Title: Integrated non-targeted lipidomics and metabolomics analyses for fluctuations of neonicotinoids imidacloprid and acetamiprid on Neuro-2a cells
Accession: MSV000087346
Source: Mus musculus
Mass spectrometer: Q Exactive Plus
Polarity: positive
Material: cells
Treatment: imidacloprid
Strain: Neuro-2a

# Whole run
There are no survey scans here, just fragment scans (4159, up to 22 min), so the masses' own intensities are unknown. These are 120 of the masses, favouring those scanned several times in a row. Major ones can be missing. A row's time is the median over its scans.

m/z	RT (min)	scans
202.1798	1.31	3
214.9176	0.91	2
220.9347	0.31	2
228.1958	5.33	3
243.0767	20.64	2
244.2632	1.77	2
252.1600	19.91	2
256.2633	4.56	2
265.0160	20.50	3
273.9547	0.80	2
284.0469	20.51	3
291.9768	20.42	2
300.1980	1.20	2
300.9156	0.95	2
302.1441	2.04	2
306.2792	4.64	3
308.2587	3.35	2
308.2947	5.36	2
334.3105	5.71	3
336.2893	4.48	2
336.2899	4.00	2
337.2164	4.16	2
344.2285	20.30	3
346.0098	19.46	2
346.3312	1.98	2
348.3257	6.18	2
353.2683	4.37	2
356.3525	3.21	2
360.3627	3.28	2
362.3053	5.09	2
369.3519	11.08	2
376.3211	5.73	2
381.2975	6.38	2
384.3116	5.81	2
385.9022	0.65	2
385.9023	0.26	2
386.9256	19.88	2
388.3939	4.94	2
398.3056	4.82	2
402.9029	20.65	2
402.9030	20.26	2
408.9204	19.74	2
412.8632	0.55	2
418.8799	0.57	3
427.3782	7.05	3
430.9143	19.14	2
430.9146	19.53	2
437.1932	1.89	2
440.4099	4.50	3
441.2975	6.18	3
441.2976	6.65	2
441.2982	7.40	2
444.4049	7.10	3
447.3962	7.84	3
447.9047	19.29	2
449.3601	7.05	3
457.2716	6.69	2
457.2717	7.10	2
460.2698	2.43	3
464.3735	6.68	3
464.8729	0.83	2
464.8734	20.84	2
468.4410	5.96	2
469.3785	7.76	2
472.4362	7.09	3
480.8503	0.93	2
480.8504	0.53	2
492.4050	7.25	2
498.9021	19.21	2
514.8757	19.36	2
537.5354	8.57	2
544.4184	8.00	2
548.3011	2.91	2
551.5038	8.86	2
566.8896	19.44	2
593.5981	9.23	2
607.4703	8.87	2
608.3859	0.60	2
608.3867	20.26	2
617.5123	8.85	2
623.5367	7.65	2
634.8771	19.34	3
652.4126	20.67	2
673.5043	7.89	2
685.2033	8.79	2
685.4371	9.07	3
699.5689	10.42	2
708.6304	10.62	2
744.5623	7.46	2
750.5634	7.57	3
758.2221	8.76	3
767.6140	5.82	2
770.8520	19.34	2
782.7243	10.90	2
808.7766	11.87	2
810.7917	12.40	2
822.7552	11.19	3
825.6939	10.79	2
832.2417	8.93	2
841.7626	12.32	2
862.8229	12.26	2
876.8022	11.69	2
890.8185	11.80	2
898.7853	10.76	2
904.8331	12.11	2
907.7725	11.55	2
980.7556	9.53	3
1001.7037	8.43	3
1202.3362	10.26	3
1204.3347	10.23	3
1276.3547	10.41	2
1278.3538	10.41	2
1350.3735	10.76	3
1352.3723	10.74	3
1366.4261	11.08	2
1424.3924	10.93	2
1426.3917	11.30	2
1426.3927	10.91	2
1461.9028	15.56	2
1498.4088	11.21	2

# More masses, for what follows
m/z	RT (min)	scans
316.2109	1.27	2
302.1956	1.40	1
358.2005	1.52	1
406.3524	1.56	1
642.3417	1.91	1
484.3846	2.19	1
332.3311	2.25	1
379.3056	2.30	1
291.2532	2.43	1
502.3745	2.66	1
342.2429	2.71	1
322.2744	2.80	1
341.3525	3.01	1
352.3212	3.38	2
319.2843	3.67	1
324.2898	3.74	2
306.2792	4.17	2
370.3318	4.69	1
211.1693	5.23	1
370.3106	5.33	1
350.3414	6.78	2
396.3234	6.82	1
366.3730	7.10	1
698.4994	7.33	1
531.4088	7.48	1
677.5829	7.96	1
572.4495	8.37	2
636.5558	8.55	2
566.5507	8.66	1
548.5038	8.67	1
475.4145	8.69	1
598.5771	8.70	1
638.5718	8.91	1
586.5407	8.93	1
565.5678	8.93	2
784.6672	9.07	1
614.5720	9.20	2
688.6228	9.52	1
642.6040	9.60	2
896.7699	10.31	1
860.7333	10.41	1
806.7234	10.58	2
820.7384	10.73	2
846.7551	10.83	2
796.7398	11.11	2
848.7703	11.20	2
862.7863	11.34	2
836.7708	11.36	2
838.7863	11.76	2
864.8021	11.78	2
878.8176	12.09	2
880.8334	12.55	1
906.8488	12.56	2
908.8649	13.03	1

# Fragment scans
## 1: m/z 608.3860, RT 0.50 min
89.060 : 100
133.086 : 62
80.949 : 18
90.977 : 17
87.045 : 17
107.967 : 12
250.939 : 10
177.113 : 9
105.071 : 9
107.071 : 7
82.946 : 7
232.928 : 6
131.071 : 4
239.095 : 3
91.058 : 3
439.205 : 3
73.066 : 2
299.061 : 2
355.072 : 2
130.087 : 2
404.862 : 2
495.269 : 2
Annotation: Likely HO-PEG13-OH, OCCOCCOCCOCCOCCOCCOCCOCCOCCOCCOCCOCCOCCO or a close isomer (C26H54O14, [M+NH4]+).
Possible structures for C26H54O14 [M+NH4]+ (probability):
- HO-PEG13-OH, OCCOCCOCCOCCOCCOCCOCCOCCOCCOCCOCCOCCOCCO (0.40)
- other (0.60)
Annotated peaks:
- 87.045 C4H7O2+
- 89.060 C4H9O2+
- 105.071 C8H9+
- 107.071 C4H11O3+
- 133.086 C6H13O3+
- 177.113 C8H17O4+

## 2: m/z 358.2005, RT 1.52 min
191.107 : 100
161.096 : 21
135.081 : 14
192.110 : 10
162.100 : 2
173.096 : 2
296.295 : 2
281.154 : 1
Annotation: Bisphenol A diglycidyl ether, CC(C)(c1ccc(OCC2CO2)cc1)c1ccc(OCC2CO2)cc1; C21H24O4, [M+NH4]+. No standard was run.
Possible structures for C21H24O4 [M+NH4]+ (probability):
- Bisphenol A diglycidyl ether, CC(C)(c1ccc(OCC2CO2)cc1)c1ccc(OCC2CO2)cc1 (0.90)
- other (0.10)
Annotated peaks:
- 135.081 C9H11O+
- 161.096 C11H13O+ (C10H15NO3 lost)
- 191.107 C12H15O2+ from *C(C)(C)c1ccc(OCC2CO2)cc1

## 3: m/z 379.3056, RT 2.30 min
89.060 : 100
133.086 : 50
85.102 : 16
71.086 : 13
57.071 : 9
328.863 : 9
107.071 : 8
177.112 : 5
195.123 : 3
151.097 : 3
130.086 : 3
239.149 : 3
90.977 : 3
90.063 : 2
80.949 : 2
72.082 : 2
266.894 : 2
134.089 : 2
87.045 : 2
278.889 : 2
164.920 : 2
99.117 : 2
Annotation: Tentatively 2-[2-[2-[2-(2-decoxyethoxy)ethoxy]ethoxy]ethoxy]ethanol, CCCCCCCCCCOCCOCCOCCOCCOCCO or a related isomer (C20H42O6, [M+H]+).
Annotated peaks:
- 57.071 C4H9+
- 71.086 C5H11+
- 85.102 C6H13+
- 89.060 C4H9O2+
- 107.071 C4H11O3+
- 133.086 C6H13O3+
- 177.112 C8H17O4+

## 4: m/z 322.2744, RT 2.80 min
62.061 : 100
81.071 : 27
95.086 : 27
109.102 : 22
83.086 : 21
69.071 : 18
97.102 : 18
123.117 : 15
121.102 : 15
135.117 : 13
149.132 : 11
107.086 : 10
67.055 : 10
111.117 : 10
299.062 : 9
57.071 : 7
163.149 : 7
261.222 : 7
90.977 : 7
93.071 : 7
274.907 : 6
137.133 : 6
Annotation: Lipid: NAE 18:3 (C20H35NO2, [M+H]+).
Annotated peaks:
- 57.071 C4H9+
- 62.061 C2H8NO+
- 67.055 C5H7+
- 69.071 C5H9+
- 81.071 C6H9+
- 83.086 C6H11+
- 93.071 C7H9+
- 95.086 C7H11+
- 97.102 C7H13+
- 107.086 C8H11+
- 109.102 C8H13+
- 111.117 C8H15+
- 121.102 C9H13+
- 135.117 C10H15+ (C10H21NO2 lost)
- 137.133 C10H17+ (C10H19NO2 lost)
- 149.132 C11H17+ (C9H19NO2 lost)
- 163.149 C12H19+ (C8H17NO2 lost)
- 261.222 C18H29O+ (C2H7NO lost)

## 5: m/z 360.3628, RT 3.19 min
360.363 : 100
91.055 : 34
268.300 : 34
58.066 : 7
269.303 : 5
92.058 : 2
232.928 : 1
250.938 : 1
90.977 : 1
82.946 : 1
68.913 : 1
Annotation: [M]+ of C25H46N: Cetalkonium, CCCCCCCCCCCCCCCC[N+](C)(C)Cc1ccccc1, or an isomer much like it.
Annotated peaks:
- 58.066 C3H8N+
- 91.055 C7H7+
- 268.300 C18H38N+ (C7H8 lost)
- 360.363 precursor

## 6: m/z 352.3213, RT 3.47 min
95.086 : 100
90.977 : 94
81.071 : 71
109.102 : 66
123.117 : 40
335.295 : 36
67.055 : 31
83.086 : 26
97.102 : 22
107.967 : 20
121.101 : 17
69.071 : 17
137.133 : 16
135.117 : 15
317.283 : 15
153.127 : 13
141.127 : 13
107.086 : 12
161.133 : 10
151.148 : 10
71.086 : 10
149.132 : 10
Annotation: Tentatively the lipid FA 22:3 (C22H38O2, [M+NH4]+).
Annotated peaks:
- 67.055 C5H7+
- 69.071 C5H9+
- 71.086 C5H11+
- 81.071 C6H9+
- 83.086 C6H11+
- 95.086 C7H11+
- 97.102 C7H13+
- 107.086 C8H11+
- 109.102 C8H13+
- 121.101 C9H13+
- 135.117 C10H15+
- 137.133 C10H17+
- 141.127 C9H17O+
- 149.132 C11H17+
- 151.148 C11H19+
- 153.127 C10H17O+ (C12H25NO lost)
- 161.133 C12H17+
- 335.295 C22H39O2+ (NH3 lost)

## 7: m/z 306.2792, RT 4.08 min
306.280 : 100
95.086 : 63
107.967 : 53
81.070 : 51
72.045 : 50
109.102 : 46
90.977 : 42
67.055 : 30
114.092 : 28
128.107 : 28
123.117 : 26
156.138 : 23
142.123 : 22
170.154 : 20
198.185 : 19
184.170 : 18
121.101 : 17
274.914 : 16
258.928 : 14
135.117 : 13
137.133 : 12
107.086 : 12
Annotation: Tentatively the lipid FA 18:3 amide of dimethylamine (C20H35NO, [M+H]+).
Annotated peaks:
- 67.055 C5H7+
- 72.045 C3H6NO+
- 81.070 C6H9+
- 95.086 C7H11+
- 107.086 C8H11+ (C12H25NO lost)
- 109.102 C8H13+ (C12H23NO lost)
- 114.092 C6H12NO+ (C14H24 lost)
- 121.101 C9H13+ (C11H23NO lost)
- 128.107 C7H14NO+ (C13H22 lost)
- 135.117 C10H15+ (C10H21NO lost)
- 137.133 C10H17+ (C10H19NO lost)
- 142.123 C8H16NO+ (C12H20 lost)
- 156.138 C9H18NO+ (C11H18 lost)
- 170.154 C10H20NO+ (C10H16 lost)
- 184.170 C11H22NO+ (C9H14 lost)
- 198.185 C12H24NO+ (C8H12 lost)
- 306.280 precursor

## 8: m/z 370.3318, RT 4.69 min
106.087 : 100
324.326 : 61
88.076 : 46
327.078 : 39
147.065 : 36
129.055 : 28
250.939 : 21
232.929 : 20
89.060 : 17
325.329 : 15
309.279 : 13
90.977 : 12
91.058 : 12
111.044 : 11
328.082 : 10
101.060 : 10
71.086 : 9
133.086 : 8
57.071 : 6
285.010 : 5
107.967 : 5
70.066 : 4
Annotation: Probably FA 18:1 amide of diethanolamine, C22H43NO3, as [M+H]+.
Annotated peaks:
- 57.071 C4H9+
- 70.066 C4H8N+
- 71.086 C5H11+
- 88.076 C4H10NO+
- 101.060 C5H9O2+
- 106.087 C4H12NO2+
- 111.044 C6H7O2+
- 129.055 C6H9O3+
- 309.279 C20H37O2+ (C2H7NO lost)
- 324.326 C21H42NO+ (CH2O2 lost)

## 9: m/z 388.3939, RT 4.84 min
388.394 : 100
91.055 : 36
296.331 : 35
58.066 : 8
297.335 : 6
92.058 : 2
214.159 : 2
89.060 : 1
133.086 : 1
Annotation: [M]+ of C27H50N: N-Benzyldimethylstearyl ammonium, CCCCCCCCCCCCCCCCCC[N+](C)(C)Cc1ccccc1, or an isomer much like it.
Annotated peaks:
- 58.066 C3H8N+
- 91.055 C7H7+
- 296.331 C20H42N+ (C7H8 lost)
- 388.394 precursor

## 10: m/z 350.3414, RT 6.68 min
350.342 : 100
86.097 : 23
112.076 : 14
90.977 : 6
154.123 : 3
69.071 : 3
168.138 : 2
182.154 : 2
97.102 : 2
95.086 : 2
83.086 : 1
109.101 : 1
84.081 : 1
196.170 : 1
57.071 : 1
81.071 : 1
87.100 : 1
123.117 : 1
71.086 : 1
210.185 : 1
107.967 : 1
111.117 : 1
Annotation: Probably FA 18:1 amide of piperidine, C23H43NO, as [M+H]+.
Annotated peaks:
- 57.071 C4H9+
- 69.071 C5H9+
- 71.086 C5H11+
- 81.071 C6H9+
- 83.086 C6H11+
- 84.081 C5H10N+
- 86.097 C5H12N+
- 95.086 C7H11+
- 97.102 C7H13+
- 109.101 C8H13+
- 112.076 C6H10NO+
- 154.123 C9H16NO+ (C14H28 lost)
- 168.138 C10H18NO+ (C13H26 lost)
- 182.154 C11H20NO+ (C12H24 lost)
- 196.170 C12H22NO+ (C11H22 lost)
- 210.185 C13H24NO+ (C10H20 lost)
- 350.342 precursor

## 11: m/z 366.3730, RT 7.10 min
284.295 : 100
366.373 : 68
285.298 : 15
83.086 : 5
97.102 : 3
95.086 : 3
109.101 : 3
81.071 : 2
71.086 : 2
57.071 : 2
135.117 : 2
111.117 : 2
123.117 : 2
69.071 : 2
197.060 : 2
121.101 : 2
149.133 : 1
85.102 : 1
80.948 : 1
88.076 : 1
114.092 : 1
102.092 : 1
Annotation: Tentatively N-cyclohexyloctadecanamide, CCCCCCCCCCCCCCCCCC(=O)NC1CCCCC1 or a related isomer (C24H47NO, [M+H]+).
Annotated peaks:
- 83.086 C6H11+
- 284.295 C18H38NO+ (C6H10 lost)
- 366.373 precursor

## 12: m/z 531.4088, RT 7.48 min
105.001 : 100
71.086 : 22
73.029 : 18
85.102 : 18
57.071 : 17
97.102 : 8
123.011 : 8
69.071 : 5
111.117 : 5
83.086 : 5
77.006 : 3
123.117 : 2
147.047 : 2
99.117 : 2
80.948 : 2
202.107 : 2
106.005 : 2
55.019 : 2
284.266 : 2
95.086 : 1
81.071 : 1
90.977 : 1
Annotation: Likely CCCCCCCCCCCCOC(=O)CCSCCC(=O)OCCCCCCC(O)CCCCC or a close isomer (C30H58O5S, [M+H]+).
Annotated peaks:
- 57.071 C4H9+
- 69.071 C5H9+
- 71.086 C5H11+
- 73.029 C3H5O2+
- 83.086 C6H11+
- 85.102 C6H13+
- 97.102 C7H13+
- 105.001 C3H5O2S+
- 111.117 C8H15+
- 123.011 C3H7O3S+

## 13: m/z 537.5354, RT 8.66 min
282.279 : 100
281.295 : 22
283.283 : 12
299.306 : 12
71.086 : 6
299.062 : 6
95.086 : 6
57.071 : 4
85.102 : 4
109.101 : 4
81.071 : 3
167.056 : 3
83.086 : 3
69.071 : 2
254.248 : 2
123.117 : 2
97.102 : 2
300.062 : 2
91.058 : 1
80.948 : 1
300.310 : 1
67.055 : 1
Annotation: Likely N-[2-(hexadecanoylamino)ethyl]hexadecanamide, CCCCCCCCCCCCCCCC(=O)NCCNC(=O)CCCCCCCCCCCCCCC or a close isomer (C34H68N2O2, [M+H]+). Class: Fatty Acyls.
Annotated peaks:
- 57.071 C4H9+
- 71.086 C5H11+
- 85.102 C6H13+
- 95.086 C7H11+
- 281.295 C18H37N2+
- 282.279 C18H36NO+
- 299.306 C18H39N2O+

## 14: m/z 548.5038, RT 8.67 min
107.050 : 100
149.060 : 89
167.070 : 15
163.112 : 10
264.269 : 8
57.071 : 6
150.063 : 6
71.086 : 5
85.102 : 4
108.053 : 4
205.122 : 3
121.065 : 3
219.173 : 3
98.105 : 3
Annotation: Likely Irganox 1076, CCCCCCCCCCCCCCCCCCOC(=O)CCc1cc(C(C)(C)C)c(O)c(C(C)(C)C)c1 or a close isomer (C35H62O3, [M+NH4]+).
Annotated peaks:
- 57.071 C4H9+
- 71.086 C5H11+
- 107.050 C7H7O+
- 149.060 C9H9O2+
- 163.112 C11H15O+
- 167.070 C9H11O3+
- 264.269 C18H34N+

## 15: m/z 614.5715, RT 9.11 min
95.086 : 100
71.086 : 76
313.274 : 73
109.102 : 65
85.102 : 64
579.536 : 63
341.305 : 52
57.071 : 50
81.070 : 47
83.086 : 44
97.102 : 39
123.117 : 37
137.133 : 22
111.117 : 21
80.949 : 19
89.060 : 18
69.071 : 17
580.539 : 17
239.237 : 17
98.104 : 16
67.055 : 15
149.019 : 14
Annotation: [M+NH4]+ of DG 16:0_18:0, C37H72O5 (rule-based lipid annotation).
Annotated peaks:
- 57.071 C4H9+
- 67.055 C5H7+
- 69.071 C5H9+
- 71.086 C5H11+
- 81.070 C6H9+
- 83.086 C6H11+
- 85.102 C6H13+
- 95.086 C7H11+
- 97.102 C7H13+
- 109.102 C8H13+
- 111.117 C8H15+
- 137.133 C10H17+
- 239.237 C16H31O+
- 313.274 C19H37O3+
- 579.536 C37H71O4+ (H2O + NH3 lost)

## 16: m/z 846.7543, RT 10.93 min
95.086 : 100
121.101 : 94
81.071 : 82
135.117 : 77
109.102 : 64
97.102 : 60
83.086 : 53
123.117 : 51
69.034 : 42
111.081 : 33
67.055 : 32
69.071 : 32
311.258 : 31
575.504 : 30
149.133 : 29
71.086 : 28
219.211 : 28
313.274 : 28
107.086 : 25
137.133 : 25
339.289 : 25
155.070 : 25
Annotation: Lipid: TG 50:3 (C53H96O6, [M+NH4]+).
Annotated peaks:
- 67.055 C5H7+
- 69.034 C4H5O+
- 69.071 C5H9+
- 71.086 C5H11+
- 81.071 C6H9+
- 83.086 C6H11+
- 95.086 C7H11+
- 97.102 C7H13+
- 107.086 C8H11+
- 109.102 C8H13+
- 111.081 C7H11O+
- 121.101 C9H13+
- 135.117 C10H15+
- 137.133 C10H17+
- 149.133 C11H17+
- 155.070 C8H11O3+
- 219.211 C16H27+
- 311.258 C19H35O3+
- 313.274 C19H37O3+
- 339.289 C21H39O3+
- 575.504 C37H67O4+

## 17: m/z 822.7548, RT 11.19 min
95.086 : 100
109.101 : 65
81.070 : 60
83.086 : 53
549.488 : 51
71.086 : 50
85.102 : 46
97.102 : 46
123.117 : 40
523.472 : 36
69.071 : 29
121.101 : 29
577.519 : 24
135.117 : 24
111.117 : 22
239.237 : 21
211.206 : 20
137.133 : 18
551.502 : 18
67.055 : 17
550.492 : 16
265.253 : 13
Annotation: triacylglycerol; TG 48:1; C51H96O6; [M+NH4]+.
Annotated peaks:
- 67.055 C5H7+
- 69.071 C5H9+
- 71.086 C5H11+
- 81.070 C6H9+
- 83.086 C6H11+
- 85.102 C6H13+
- 95.086 C7H11+
- 97.102 C7H13+
- 109.101 C8H13+
- 111.117 C8H15+
- 121.101 C9H13+
- 135.117 C10H15+
- 137.133 C10H17+
- 211.206 C14H27O+
- 239.237 C16H31O+
- 265.253 C18H33O+
- 523.472 C33H63O4+
- 549.488 C35H65O4+
- 577.519 C37H69O4+

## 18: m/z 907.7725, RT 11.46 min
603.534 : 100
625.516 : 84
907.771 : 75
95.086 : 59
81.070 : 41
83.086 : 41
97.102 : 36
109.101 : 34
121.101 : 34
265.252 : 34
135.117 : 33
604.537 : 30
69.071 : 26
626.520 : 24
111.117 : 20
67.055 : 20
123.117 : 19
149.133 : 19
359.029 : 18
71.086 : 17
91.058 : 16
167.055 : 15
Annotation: Tentative: TG 54:3 (C57H104O6, [M+Na]+).
Annotated peaks:
- 69.071 C5H9+
- 81.070 C6H9+
- 83.086 C6H11+
- 95.086 C7H11+
- 97.102 C7H13+
- 109.101 C8H13+
- 111.117 C8H15+
- 121.101 C9H13+
- 135.117 C10H15+
- 149.133 C11H17+
- 265.252 C16H34NaO+
- 625.516 C39H70NaO4+
- 907.771 precursor

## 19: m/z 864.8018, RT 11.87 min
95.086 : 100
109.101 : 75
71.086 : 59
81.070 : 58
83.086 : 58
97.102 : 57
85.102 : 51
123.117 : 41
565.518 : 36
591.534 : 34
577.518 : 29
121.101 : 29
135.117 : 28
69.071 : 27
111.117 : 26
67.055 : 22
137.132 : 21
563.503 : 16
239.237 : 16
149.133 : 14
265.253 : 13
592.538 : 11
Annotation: Lipid: TG 51:1 (C54H102O6, [M+NH4]+). Sum composition; the individual chains are not resolved.
Annotated peaks:
- 67.055 C5H7+
- 69.071 C5H9+
- 71.086 C5H11+
- 81.070 C6H9+
- 83.086 C6H11+
- 85.102 C6H13+
- 95.086 C7H11+
- 97.102 C7H13+
- 109.101 C8H13+
- 111.117 C8H15+
- 121.101 C9H13+
- 135.117 C10H15+
- 137.132 C10H17+
- 149.133 C11H17+
- 239.237 C16H31O+
- 265.253 C18H33O+
- 565.518 C36H69O4+
- 577.518 C37H69O4+
- 591.534 C38H71O4+

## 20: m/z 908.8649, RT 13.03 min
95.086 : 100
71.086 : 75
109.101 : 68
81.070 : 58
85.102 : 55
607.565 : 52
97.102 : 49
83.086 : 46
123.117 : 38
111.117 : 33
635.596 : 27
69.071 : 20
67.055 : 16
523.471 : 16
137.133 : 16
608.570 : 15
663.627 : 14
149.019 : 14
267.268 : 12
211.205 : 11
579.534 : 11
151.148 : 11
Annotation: triacylglycerol; TG 54:0; C57H110O6; [M+NH4]+.
Annotated peaks:
- 67.055 C5H7+
- 69.071 C5H9+
- 71.086 C5H11+
- 81.070 C6H9+
- 83.086 C6H11+
- 85.102 C6H13+
- 95.086 C7H11+
- 97.102 C7H13+
- 109.101 C8H13+
- 111.117 C8H15+
- 137.133 C10H17+
- 151.148 C11H19+
- 267.268 C18H35O+

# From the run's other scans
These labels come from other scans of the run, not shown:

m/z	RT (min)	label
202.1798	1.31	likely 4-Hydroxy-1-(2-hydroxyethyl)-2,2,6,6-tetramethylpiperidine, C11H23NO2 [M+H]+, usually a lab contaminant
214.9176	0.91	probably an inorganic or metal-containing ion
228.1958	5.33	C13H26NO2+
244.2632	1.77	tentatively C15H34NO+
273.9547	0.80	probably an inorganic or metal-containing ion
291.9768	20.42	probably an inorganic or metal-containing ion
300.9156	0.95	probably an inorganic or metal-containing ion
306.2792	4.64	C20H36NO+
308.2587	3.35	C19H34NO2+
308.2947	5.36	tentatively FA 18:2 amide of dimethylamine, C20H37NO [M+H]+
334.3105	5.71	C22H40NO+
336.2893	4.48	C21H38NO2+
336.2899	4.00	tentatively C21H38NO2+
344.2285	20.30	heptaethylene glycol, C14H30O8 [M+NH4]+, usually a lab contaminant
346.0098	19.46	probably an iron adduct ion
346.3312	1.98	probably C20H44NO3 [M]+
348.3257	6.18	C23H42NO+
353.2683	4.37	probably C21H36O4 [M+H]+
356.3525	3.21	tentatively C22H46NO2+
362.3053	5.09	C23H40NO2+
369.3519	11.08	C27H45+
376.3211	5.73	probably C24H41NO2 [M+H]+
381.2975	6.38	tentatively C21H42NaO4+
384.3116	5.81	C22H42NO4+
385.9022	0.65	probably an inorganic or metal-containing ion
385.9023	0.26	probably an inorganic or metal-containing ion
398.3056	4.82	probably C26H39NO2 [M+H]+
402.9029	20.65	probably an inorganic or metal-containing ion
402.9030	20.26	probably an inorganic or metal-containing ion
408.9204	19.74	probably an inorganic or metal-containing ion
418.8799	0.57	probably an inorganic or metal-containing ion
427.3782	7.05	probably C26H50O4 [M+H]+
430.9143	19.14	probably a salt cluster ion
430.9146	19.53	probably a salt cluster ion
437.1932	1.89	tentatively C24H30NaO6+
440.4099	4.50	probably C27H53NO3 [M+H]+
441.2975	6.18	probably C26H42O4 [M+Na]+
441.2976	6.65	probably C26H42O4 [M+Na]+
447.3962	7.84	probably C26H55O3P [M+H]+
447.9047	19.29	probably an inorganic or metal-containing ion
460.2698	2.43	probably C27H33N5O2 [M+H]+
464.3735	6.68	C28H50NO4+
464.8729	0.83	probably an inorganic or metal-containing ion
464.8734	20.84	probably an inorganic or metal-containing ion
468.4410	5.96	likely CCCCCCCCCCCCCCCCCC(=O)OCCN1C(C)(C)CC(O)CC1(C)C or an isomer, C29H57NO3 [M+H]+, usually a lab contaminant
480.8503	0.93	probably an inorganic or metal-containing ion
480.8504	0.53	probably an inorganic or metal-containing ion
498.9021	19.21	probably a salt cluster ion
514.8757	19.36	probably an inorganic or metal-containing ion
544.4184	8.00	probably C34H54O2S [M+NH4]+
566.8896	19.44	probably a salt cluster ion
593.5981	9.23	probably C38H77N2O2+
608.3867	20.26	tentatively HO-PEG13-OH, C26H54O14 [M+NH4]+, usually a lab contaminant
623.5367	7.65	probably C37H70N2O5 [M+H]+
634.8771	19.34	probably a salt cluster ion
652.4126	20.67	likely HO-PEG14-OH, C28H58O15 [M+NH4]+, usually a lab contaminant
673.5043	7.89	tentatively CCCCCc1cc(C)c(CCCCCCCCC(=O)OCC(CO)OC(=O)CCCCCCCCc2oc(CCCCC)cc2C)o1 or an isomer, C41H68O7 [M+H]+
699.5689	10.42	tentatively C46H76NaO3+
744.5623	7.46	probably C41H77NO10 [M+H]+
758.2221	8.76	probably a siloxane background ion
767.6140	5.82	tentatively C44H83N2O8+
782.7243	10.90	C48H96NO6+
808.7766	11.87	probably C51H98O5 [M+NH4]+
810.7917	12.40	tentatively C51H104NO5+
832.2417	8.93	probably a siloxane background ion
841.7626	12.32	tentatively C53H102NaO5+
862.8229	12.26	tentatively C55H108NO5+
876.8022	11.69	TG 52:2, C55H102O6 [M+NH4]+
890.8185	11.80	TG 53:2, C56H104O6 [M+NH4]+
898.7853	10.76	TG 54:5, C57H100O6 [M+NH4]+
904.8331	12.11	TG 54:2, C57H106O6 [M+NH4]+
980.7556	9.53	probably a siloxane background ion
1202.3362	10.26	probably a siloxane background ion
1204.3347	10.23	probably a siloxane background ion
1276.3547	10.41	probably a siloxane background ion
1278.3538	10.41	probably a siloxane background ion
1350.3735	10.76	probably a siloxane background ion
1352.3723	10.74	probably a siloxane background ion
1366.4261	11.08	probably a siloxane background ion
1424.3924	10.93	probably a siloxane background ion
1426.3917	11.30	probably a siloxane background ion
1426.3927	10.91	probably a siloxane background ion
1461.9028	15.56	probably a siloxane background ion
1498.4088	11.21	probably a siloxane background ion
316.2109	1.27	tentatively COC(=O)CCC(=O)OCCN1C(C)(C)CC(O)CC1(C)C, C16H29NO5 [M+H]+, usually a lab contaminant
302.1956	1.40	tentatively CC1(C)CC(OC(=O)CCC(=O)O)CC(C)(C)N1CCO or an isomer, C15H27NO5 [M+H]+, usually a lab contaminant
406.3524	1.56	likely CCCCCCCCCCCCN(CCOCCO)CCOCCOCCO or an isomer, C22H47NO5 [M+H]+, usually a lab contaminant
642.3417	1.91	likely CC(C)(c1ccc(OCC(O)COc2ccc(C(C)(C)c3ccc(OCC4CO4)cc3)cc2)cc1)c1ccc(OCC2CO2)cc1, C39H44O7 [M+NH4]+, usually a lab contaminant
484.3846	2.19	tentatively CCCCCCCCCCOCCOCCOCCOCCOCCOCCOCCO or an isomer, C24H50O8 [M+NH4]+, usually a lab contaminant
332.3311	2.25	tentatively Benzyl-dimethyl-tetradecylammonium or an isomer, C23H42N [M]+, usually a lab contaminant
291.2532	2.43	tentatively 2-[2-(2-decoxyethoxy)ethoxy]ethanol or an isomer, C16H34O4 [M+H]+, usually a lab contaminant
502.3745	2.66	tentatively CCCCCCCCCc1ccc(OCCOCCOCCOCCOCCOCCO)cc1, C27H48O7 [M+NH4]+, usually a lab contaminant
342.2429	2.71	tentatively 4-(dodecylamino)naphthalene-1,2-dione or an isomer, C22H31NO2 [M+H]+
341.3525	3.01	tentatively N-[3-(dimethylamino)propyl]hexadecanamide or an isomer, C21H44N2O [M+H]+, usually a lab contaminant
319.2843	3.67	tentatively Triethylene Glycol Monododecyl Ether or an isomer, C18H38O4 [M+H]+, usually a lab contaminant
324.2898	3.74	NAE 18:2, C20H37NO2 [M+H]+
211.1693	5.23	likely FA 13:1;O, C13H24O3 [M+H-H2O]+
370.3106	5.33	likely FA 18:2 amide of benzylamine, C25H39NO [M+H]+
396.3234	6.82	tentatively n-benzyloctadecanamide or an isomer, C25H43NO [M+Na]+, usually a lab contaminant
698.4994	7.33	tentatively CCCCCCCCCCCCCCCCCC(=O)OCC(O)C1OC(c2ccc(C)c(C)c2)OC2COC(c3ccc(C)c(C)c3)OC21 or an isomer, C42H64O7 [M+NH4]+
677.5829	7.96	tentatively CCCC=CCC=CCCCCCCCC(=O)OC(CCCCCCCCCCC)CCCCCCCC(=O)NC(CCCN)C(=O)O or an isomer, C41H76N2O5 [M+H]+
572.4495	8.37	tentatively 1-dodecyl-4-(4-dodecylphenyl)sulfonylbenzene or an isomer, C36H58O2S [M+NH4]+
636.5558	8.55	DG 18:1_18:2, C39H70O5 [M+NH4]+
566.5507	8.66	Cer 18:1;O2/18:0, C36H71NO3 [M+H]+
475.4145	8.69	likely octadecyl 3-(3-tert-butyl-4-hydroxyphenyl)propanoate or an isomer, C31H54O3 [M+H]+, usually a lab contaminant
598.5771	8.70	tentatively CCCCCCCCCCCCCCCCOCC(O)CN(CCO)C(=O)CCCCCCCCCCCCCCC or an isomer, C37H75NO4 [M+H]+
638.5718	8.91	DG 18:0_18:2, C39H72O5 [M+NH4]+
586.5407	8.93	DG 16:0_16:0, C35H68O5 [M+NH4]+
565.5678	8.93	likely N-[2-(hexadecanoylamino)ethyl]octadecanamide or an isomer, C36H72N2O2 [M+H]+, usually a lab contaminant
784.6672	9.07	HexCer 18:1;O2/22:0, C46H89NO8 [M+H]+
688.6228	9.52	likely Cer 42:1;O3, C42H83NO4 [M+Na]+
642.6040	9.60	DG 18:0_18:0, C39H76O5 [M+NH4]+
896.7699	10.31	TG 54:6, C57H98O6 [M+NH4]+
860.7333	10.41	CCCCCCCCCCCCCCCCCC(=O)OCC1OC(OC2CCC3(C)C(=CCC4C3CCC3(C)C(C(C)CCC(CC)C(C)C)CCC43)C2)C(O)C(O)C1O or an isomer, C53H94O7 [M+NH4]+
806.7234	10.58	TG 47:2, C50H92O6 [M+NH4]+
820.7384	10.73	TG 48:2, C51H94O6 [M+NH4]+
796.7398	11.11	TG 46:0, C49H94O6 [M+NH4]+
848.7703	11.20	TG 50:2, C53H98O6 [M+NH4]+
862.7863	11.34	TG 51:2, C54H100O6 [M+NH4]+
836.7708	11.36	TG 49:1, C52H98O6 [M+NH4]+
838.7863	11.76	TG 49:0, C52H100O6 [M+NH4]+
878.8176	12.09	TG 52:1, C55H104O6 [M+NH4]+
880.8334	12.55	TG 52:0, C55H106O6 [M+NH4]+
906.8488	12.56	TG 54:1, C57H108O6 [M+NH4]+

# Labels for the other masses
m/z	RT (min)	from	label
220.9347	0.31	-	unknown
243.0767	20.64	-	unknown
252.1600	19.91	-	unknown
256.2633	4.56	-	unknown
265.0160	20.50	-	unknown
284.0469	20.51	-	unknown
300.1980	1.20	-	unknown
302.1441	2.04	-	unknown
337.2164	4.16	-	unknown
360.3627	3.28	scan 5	Cetalkonium or an isomer, C25H46N [M]+, usually a lab contaminant
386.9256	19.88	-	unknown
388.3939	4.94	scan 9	N-Benzyldimethylstearyl ammonium or an isomer, C27H50N [M]+, usually a lab contaminant
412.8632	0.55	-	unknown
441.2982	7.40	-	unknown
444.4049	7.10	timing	probably [M+NH4]+ of the molecule that gives 427.3782 (C26H50O4)
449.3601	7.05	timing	probably [M+Na]+ of the molecule that gives 427.3782 (C26H50O4)
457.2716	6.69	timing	probably [M+K]+ of the molecule that gives 441.2976 (C26H42O4)
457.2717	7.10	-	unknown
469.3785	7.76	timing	probably [M+Na]+ of the molecule that gives 447.3962 (C26H55O3P)
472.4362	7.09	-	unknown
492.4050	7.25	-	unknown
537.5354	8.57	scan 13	likely N-[2-(hexadecanoylamino)ethyl]hexadecanamide or an isomer, C34H68N2O2 [M+H]+, usually a lab contaminant
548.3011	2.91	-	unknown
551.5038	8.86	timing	probably [M+H-H2O]+ of the molecule that gives 586.5407 (DG 16:0_16:0)
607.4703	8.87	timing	probably [M+K]+ of the molecule that gives 586.5407 (DG 16:0_16:0)
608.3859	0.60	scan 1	likely HO-PEG13-OH or an isomer, C26H54O14 [M+NH4]+, usually a lab contaminant
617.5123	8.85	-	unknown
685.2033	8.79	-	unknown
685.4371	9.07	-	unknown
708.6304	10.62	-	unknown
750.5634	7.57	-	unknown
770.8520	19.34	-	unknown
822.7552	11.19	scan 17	TG 48:1, C51H96O6 [M+NH4]+
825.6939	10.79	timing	probably [M+Na]+ of the molecule that gives 820.7384 (TG 48:2)
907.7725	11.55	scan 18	tentatively TG 54:3 or an isomer, C57H104O6 [M+Na]+
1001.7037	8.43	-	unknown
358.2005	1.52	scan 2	Bisphenol A diglycidyl ether, C21H24O4 [M+NH4]+, usually a lab contaminant
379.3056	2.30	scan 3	tentatively 2-[2-[2-[2-(2-decoxyethoxy)ethoxy]ethoxy]ethoxy]ethanol or an isomer, C20H42O6 [M+H]+, usually a lab contaminant
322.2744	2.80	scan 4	NAE 18:3, C20H35NO2 [M+H]+
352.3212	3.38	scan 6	tentatively FA 22:3, C22H38O2 [M+NH4]+
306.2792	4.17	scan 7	tentatively FA 18:3 amide of dimethylamine, C20H35NO [M+H]+
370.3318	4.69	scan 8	likely FA 18:1 amide of diethanolamine, C22H43NO3 [M+H]+, usually a lab contaminant
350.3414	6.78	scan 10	likely FA 18:1 amide of piperidine, C23H43NO [M+H]+
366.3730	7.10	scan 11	tentatively N-cyclohexyloctadecanamide or an isomer, C24H47NO [M+H]+, usually a lab contaminant
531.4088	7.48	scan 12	likely CCCCCCCCCCCCOC(=O)CCSCCC(=O)OCCCCCCC(O)CCCCC or an isomer, C30H58O5S [M+H]+, usually a lab contaminant
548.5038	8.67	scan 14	likely Irganox 1076 or an isomer, C35H62O3 [M+NH4]+, usually a lab contaminant
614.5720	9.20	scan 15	DG 16:0_18:0, C37H72O5 [M+NH4]+
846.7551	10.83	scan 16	TG 50:3, C53H96O6 [M+NH4]+
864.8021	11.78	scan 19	TG 51:1, C54H102O6 [M+NH4]+
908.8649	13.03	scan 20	TG 54:0, C57H110O6 [M+NH4]+

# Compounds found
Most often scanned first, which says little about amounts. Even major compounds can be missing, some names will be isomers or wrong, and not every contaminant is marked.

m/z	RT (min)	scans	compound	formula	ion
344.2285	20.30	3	heptaethylene glycol, usually a lab contaminant	C14H30O8	[M+NH4]+
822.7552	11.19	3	TG 48:1	C51H96O6	[M+NH4]+
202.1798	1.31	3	likely 4-Hydroxy-1-(2-hydroxyethyl)-2,2,6,6-tetramethylpiperidine, usually a lab contaminant	C11H23NO2	[M+H]+
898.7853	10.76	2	TG 54:5	C57H100O6	[M+NH4]+
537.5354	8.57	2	likely N-[2-(hexadecanoylamino)ethyl]hexadecanamide or an isomer, usually a lab contaminant	C34H68N2O2	[M+H]+
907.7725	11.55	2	tentatively TG 54:3 or an isomer	C57H104O6	[M+Na]+
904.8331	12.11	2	TG 54:2	C57H106O6	[M+NH4]+
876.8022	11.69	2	TG 52:2	C55H102O6	[M+NH4]+
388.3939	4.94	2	N-Benzyldimethylstearyl ammonium or an isomer, usually a lab contaminant	C27H50N	[M]+
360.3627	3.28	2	Cetalkonium or an isomer, usually a lab contaminant	C25H46N	[M]+
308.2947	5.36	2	tentatively FA 18:2 amide of dimethylamine	C20H37NO	[M+H]+
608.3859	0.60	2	likely HO-PEG13-OH or an isomer, usually a lab contaminant	C26H54O14	[M+NH4]+
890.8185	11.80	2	TG 53:2	C56H104O6	[M+NH4]+
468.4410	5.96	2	likely CCCCCCCCCCCCCCCCCC(=O)OCCN1C(C)(C)CC(O)CC1(C)C or an isomer, usually a lab contaminant	C29H57NO3	[M+H]+
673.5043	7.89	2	tentatively CCCCCc1cc(C)c(CCCCCCCCC(=O)OCC(CO)OC(=O)CCCCCCCCc2oc(CCCCC)cc2C)o1 or an isomer	C41H68O7	[M+H]+
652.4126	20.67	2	likely HO-PEG14-OH, usually a lab contaminant	C28H58O15	[M+NH4]+
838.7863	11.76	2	TG 49:0	C52H100O6	[M+NH4]+
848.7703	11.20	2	TG 50:2	C53H98O6	[M+NH4]+
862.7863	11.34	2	TG 51:2	C54H100O6	[M+NH4]+
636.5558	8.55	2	DG 18:1_18:2	C39H70O5	[M+NH4]+
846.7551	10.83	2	TG 50:3	C53H96O6	[M+NH4]+
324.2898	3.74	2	NAE 18:2	C20H37NO2	[M+H]+
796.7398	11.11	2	TG 46:0	C49H94O6	[M+NH4]+
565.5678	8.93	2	likely N-[2-(hexadecanoylamino)ethyl]octadecanamide or an isomer, usually a lab contaminant	C36H72N2O2	[M+H]+
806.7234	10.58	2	TG 47:2	C50H92O6	[M+NH4]+
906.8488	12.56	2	TG 54:1	C57H108O6	[M+NH4]+
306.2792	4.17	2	tentatively FA 18:3 amide of dimethylamine	C20H35NO	[M+H]+
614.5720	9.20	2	DG 16:0_18:0	C37H72O5	[M+NH4]+
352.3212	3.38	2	tentatively FA 22:3	C22H38O2	[M+NH4]+
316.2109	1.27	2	tentatively COC(=O)CCC(=O)OCCN1C(C)(C)CC(O)CC1(C)C, usually a lab contaminant	C16H29NO5	[M+H]+
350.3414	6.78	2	likely FA 18:1 amide of piperidine	C23H43NO	[M+H]+
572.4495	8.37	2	tentatively 1-dodecyl-4-(4-dodecylphenyl)sulfonylbenzene or an isomer	C36H58O2S	[M+NH4]+
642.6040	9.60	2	DG 18:0_18:0	C39H76O5	[M+NH4]+
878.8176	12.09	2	TG 52:1	C55H104O6	[M+NH4]+
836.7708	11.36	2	TG 49:1	C52H98O6	[M+NH4]+
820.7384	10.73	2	TG 48:2	C51H94O6	[M+NH4]+
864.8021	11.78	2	TG 51:1	C54H102O6	[M+NH4]+
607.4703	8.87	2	DG 16:0_16:0	C35H68O5	probably [M+K]+
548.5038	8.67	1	likely Irganox 1076 or an isomer, usually a lab contaminant	C35H62O3	[M+NH4]+
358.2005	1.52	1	Bisphenol A diglycidyl ether, usually a lab contaminant	C21H24O4	[M+NH4]+
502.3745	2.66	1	tentatively CCCCCCCCCc1ccc(OCCOCCOCCOCCOCCOCCO)cc1, usually a lab contaminant	C27H48O7	[M+NH4]+
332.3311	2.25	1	tentatively Benzyl-dimethyl-tetradecylammonium or an isomer, usually a lab contaminant	C23H42N	[M]+
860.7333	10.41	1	CCCCCCCCCCCCCCCCCC(=O)OCC1OC(OC2CCC3(C)C(=CCC4C3CCC3(C)C(C(C)CCC(CC)C(C)C)CCC43)C2)C(O)C(O)C1O or an isomer	C53H94O7	[M+NH4]+
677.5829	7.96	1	tentatively CCCC=CCC=CCCCCCCCC(=O)OC(CCCCCCCCCCC)CCCCCCCC(=O)NC(CCCN)C(=O)O or an isomer	C41H76N2O5	[M+H]+
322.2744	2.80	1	NAE 18:3	C20H35NO2	[M+H]+
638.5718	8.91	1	DG 18:0_18:2	C39H72O5	[M+NH4]+
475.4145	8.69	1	likely octadecyl 3-(3-tert-butyl-4-hydroxyphenyl)propanoate or an isomer, usually a lab contaminant	C31H54O3	[M+H]+
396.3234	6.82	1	tentatively n-benzyloctadecanamide or an isomer, usually a lab contaminant	C25H43NO	[M+Na]+
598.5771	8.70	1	tentatively CCCCCCCCCCCCCCCCOCC(O)CN(CCO)C(=O)CCCCCCCCCCCCCCC or an isomer	C37H75NO4	[M+H]+
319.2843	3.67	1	tentatively Triethylene Glycol Monododecyl Ether or an isomer, usually a lab contaminant	C18H38O4	[M+H]+
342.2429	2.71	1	tentatively 4-(dodecylamino)naphthalene-1,2-dione or an isomer	C22H31NO2	[M+H]+
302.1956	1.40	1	tentatively CC1(C)CC(OC(=O)CCC(=O)O)CC(C)(C)N1CCO or an isomer, usually a lab contaminant	C15H27NO5	[M+H]+
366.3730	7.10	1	tentatively N-cyclohexyloctadecanamide or an isomer, usually a lab contaminant	C24H47NO	[M+H]+
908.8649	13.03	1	TG 54:0	C57H110O6	[M+NH4]+
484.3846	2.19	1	tentatively CCCCCCCCCCOCCOCCOCCOCCOCCOCCOCCO or an isomer, usually a lab contaminant	C24H50O8	[M+NH4]+
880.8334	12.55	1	TG 52:0	C55H106O6	[M+NH4]+
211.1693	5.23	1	likely FA 13:1;O	C13H24O3	[M+H-H2O]+
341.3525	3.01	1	tentatively N-[3-(dimethylamino)propyl]hexadecanamide or an isomer, usually a lab contaminant	C21H44N2O	[M+H]+
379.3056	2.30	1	tentatively 2-[2-[2-[2-(2-decoxyethoxy)ethoxy]ethoxy]ethoxy]ethanol or an isomer, usually a lab contaminant	C20H42O6	[M+H]+
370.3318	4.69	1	likely FA 18:1 amide of diethanolamine, usually a lab contaminant	C22H43NO3	[M+H]+
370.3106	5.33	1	likely FA 18:2 amide of benzylamine	C25H39NO	[M+H]+
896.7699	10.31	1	TG 54:6	C57H98O6	[M+NH4]+
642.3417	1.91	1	likely CC(C)(c1ccc(OCC(O)COc2ccc(C(C)(C)c3ccc(OCC4CO4)cc3)cc2)cc1)c1ccc(OCC2CO2)cc1, usually a lab contaminant	C39H44O7	[M+NH4]+
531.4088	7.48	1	likely CCCCCCCCCCCCOC(=O)CCSCCC(=O)OCCCCCCC(O)CCCCC or an isomer, usually a lab contaminant	C30H58O5S	[M+H]+
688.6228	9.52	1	likely Cer 42:1;O3	C42H83NO4	[M+Na]+
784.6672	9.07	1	HexCer 18:1;O2/22:0	C46H89NO8	[M+H]+
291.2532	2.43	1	tentatively 2-[2-(2-decoxyethoxy)ethoxy]ethanol or an isomer, usually a lab contaminant	C16H34O4	[M+H]+
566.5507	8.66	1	Cer 18:1;O2/18:0	C36H71NO3	[M+H]+
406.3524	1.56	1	likely CCCCCCCCCCCCN(CCOCCO)CCOCCOCCO or an isomer, usually a lab contaminant	C22H47NO5	[M+H]+
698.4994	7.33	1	tentatively CCCCCCCCCCCCCCCCCC(=O)OCC(O)C1OC(c2ccc(C)c(C)c2)OC2COC(c3ccc(C)c(C)c3)OC21 or an isomer	C42H64O7	[M+NH4]+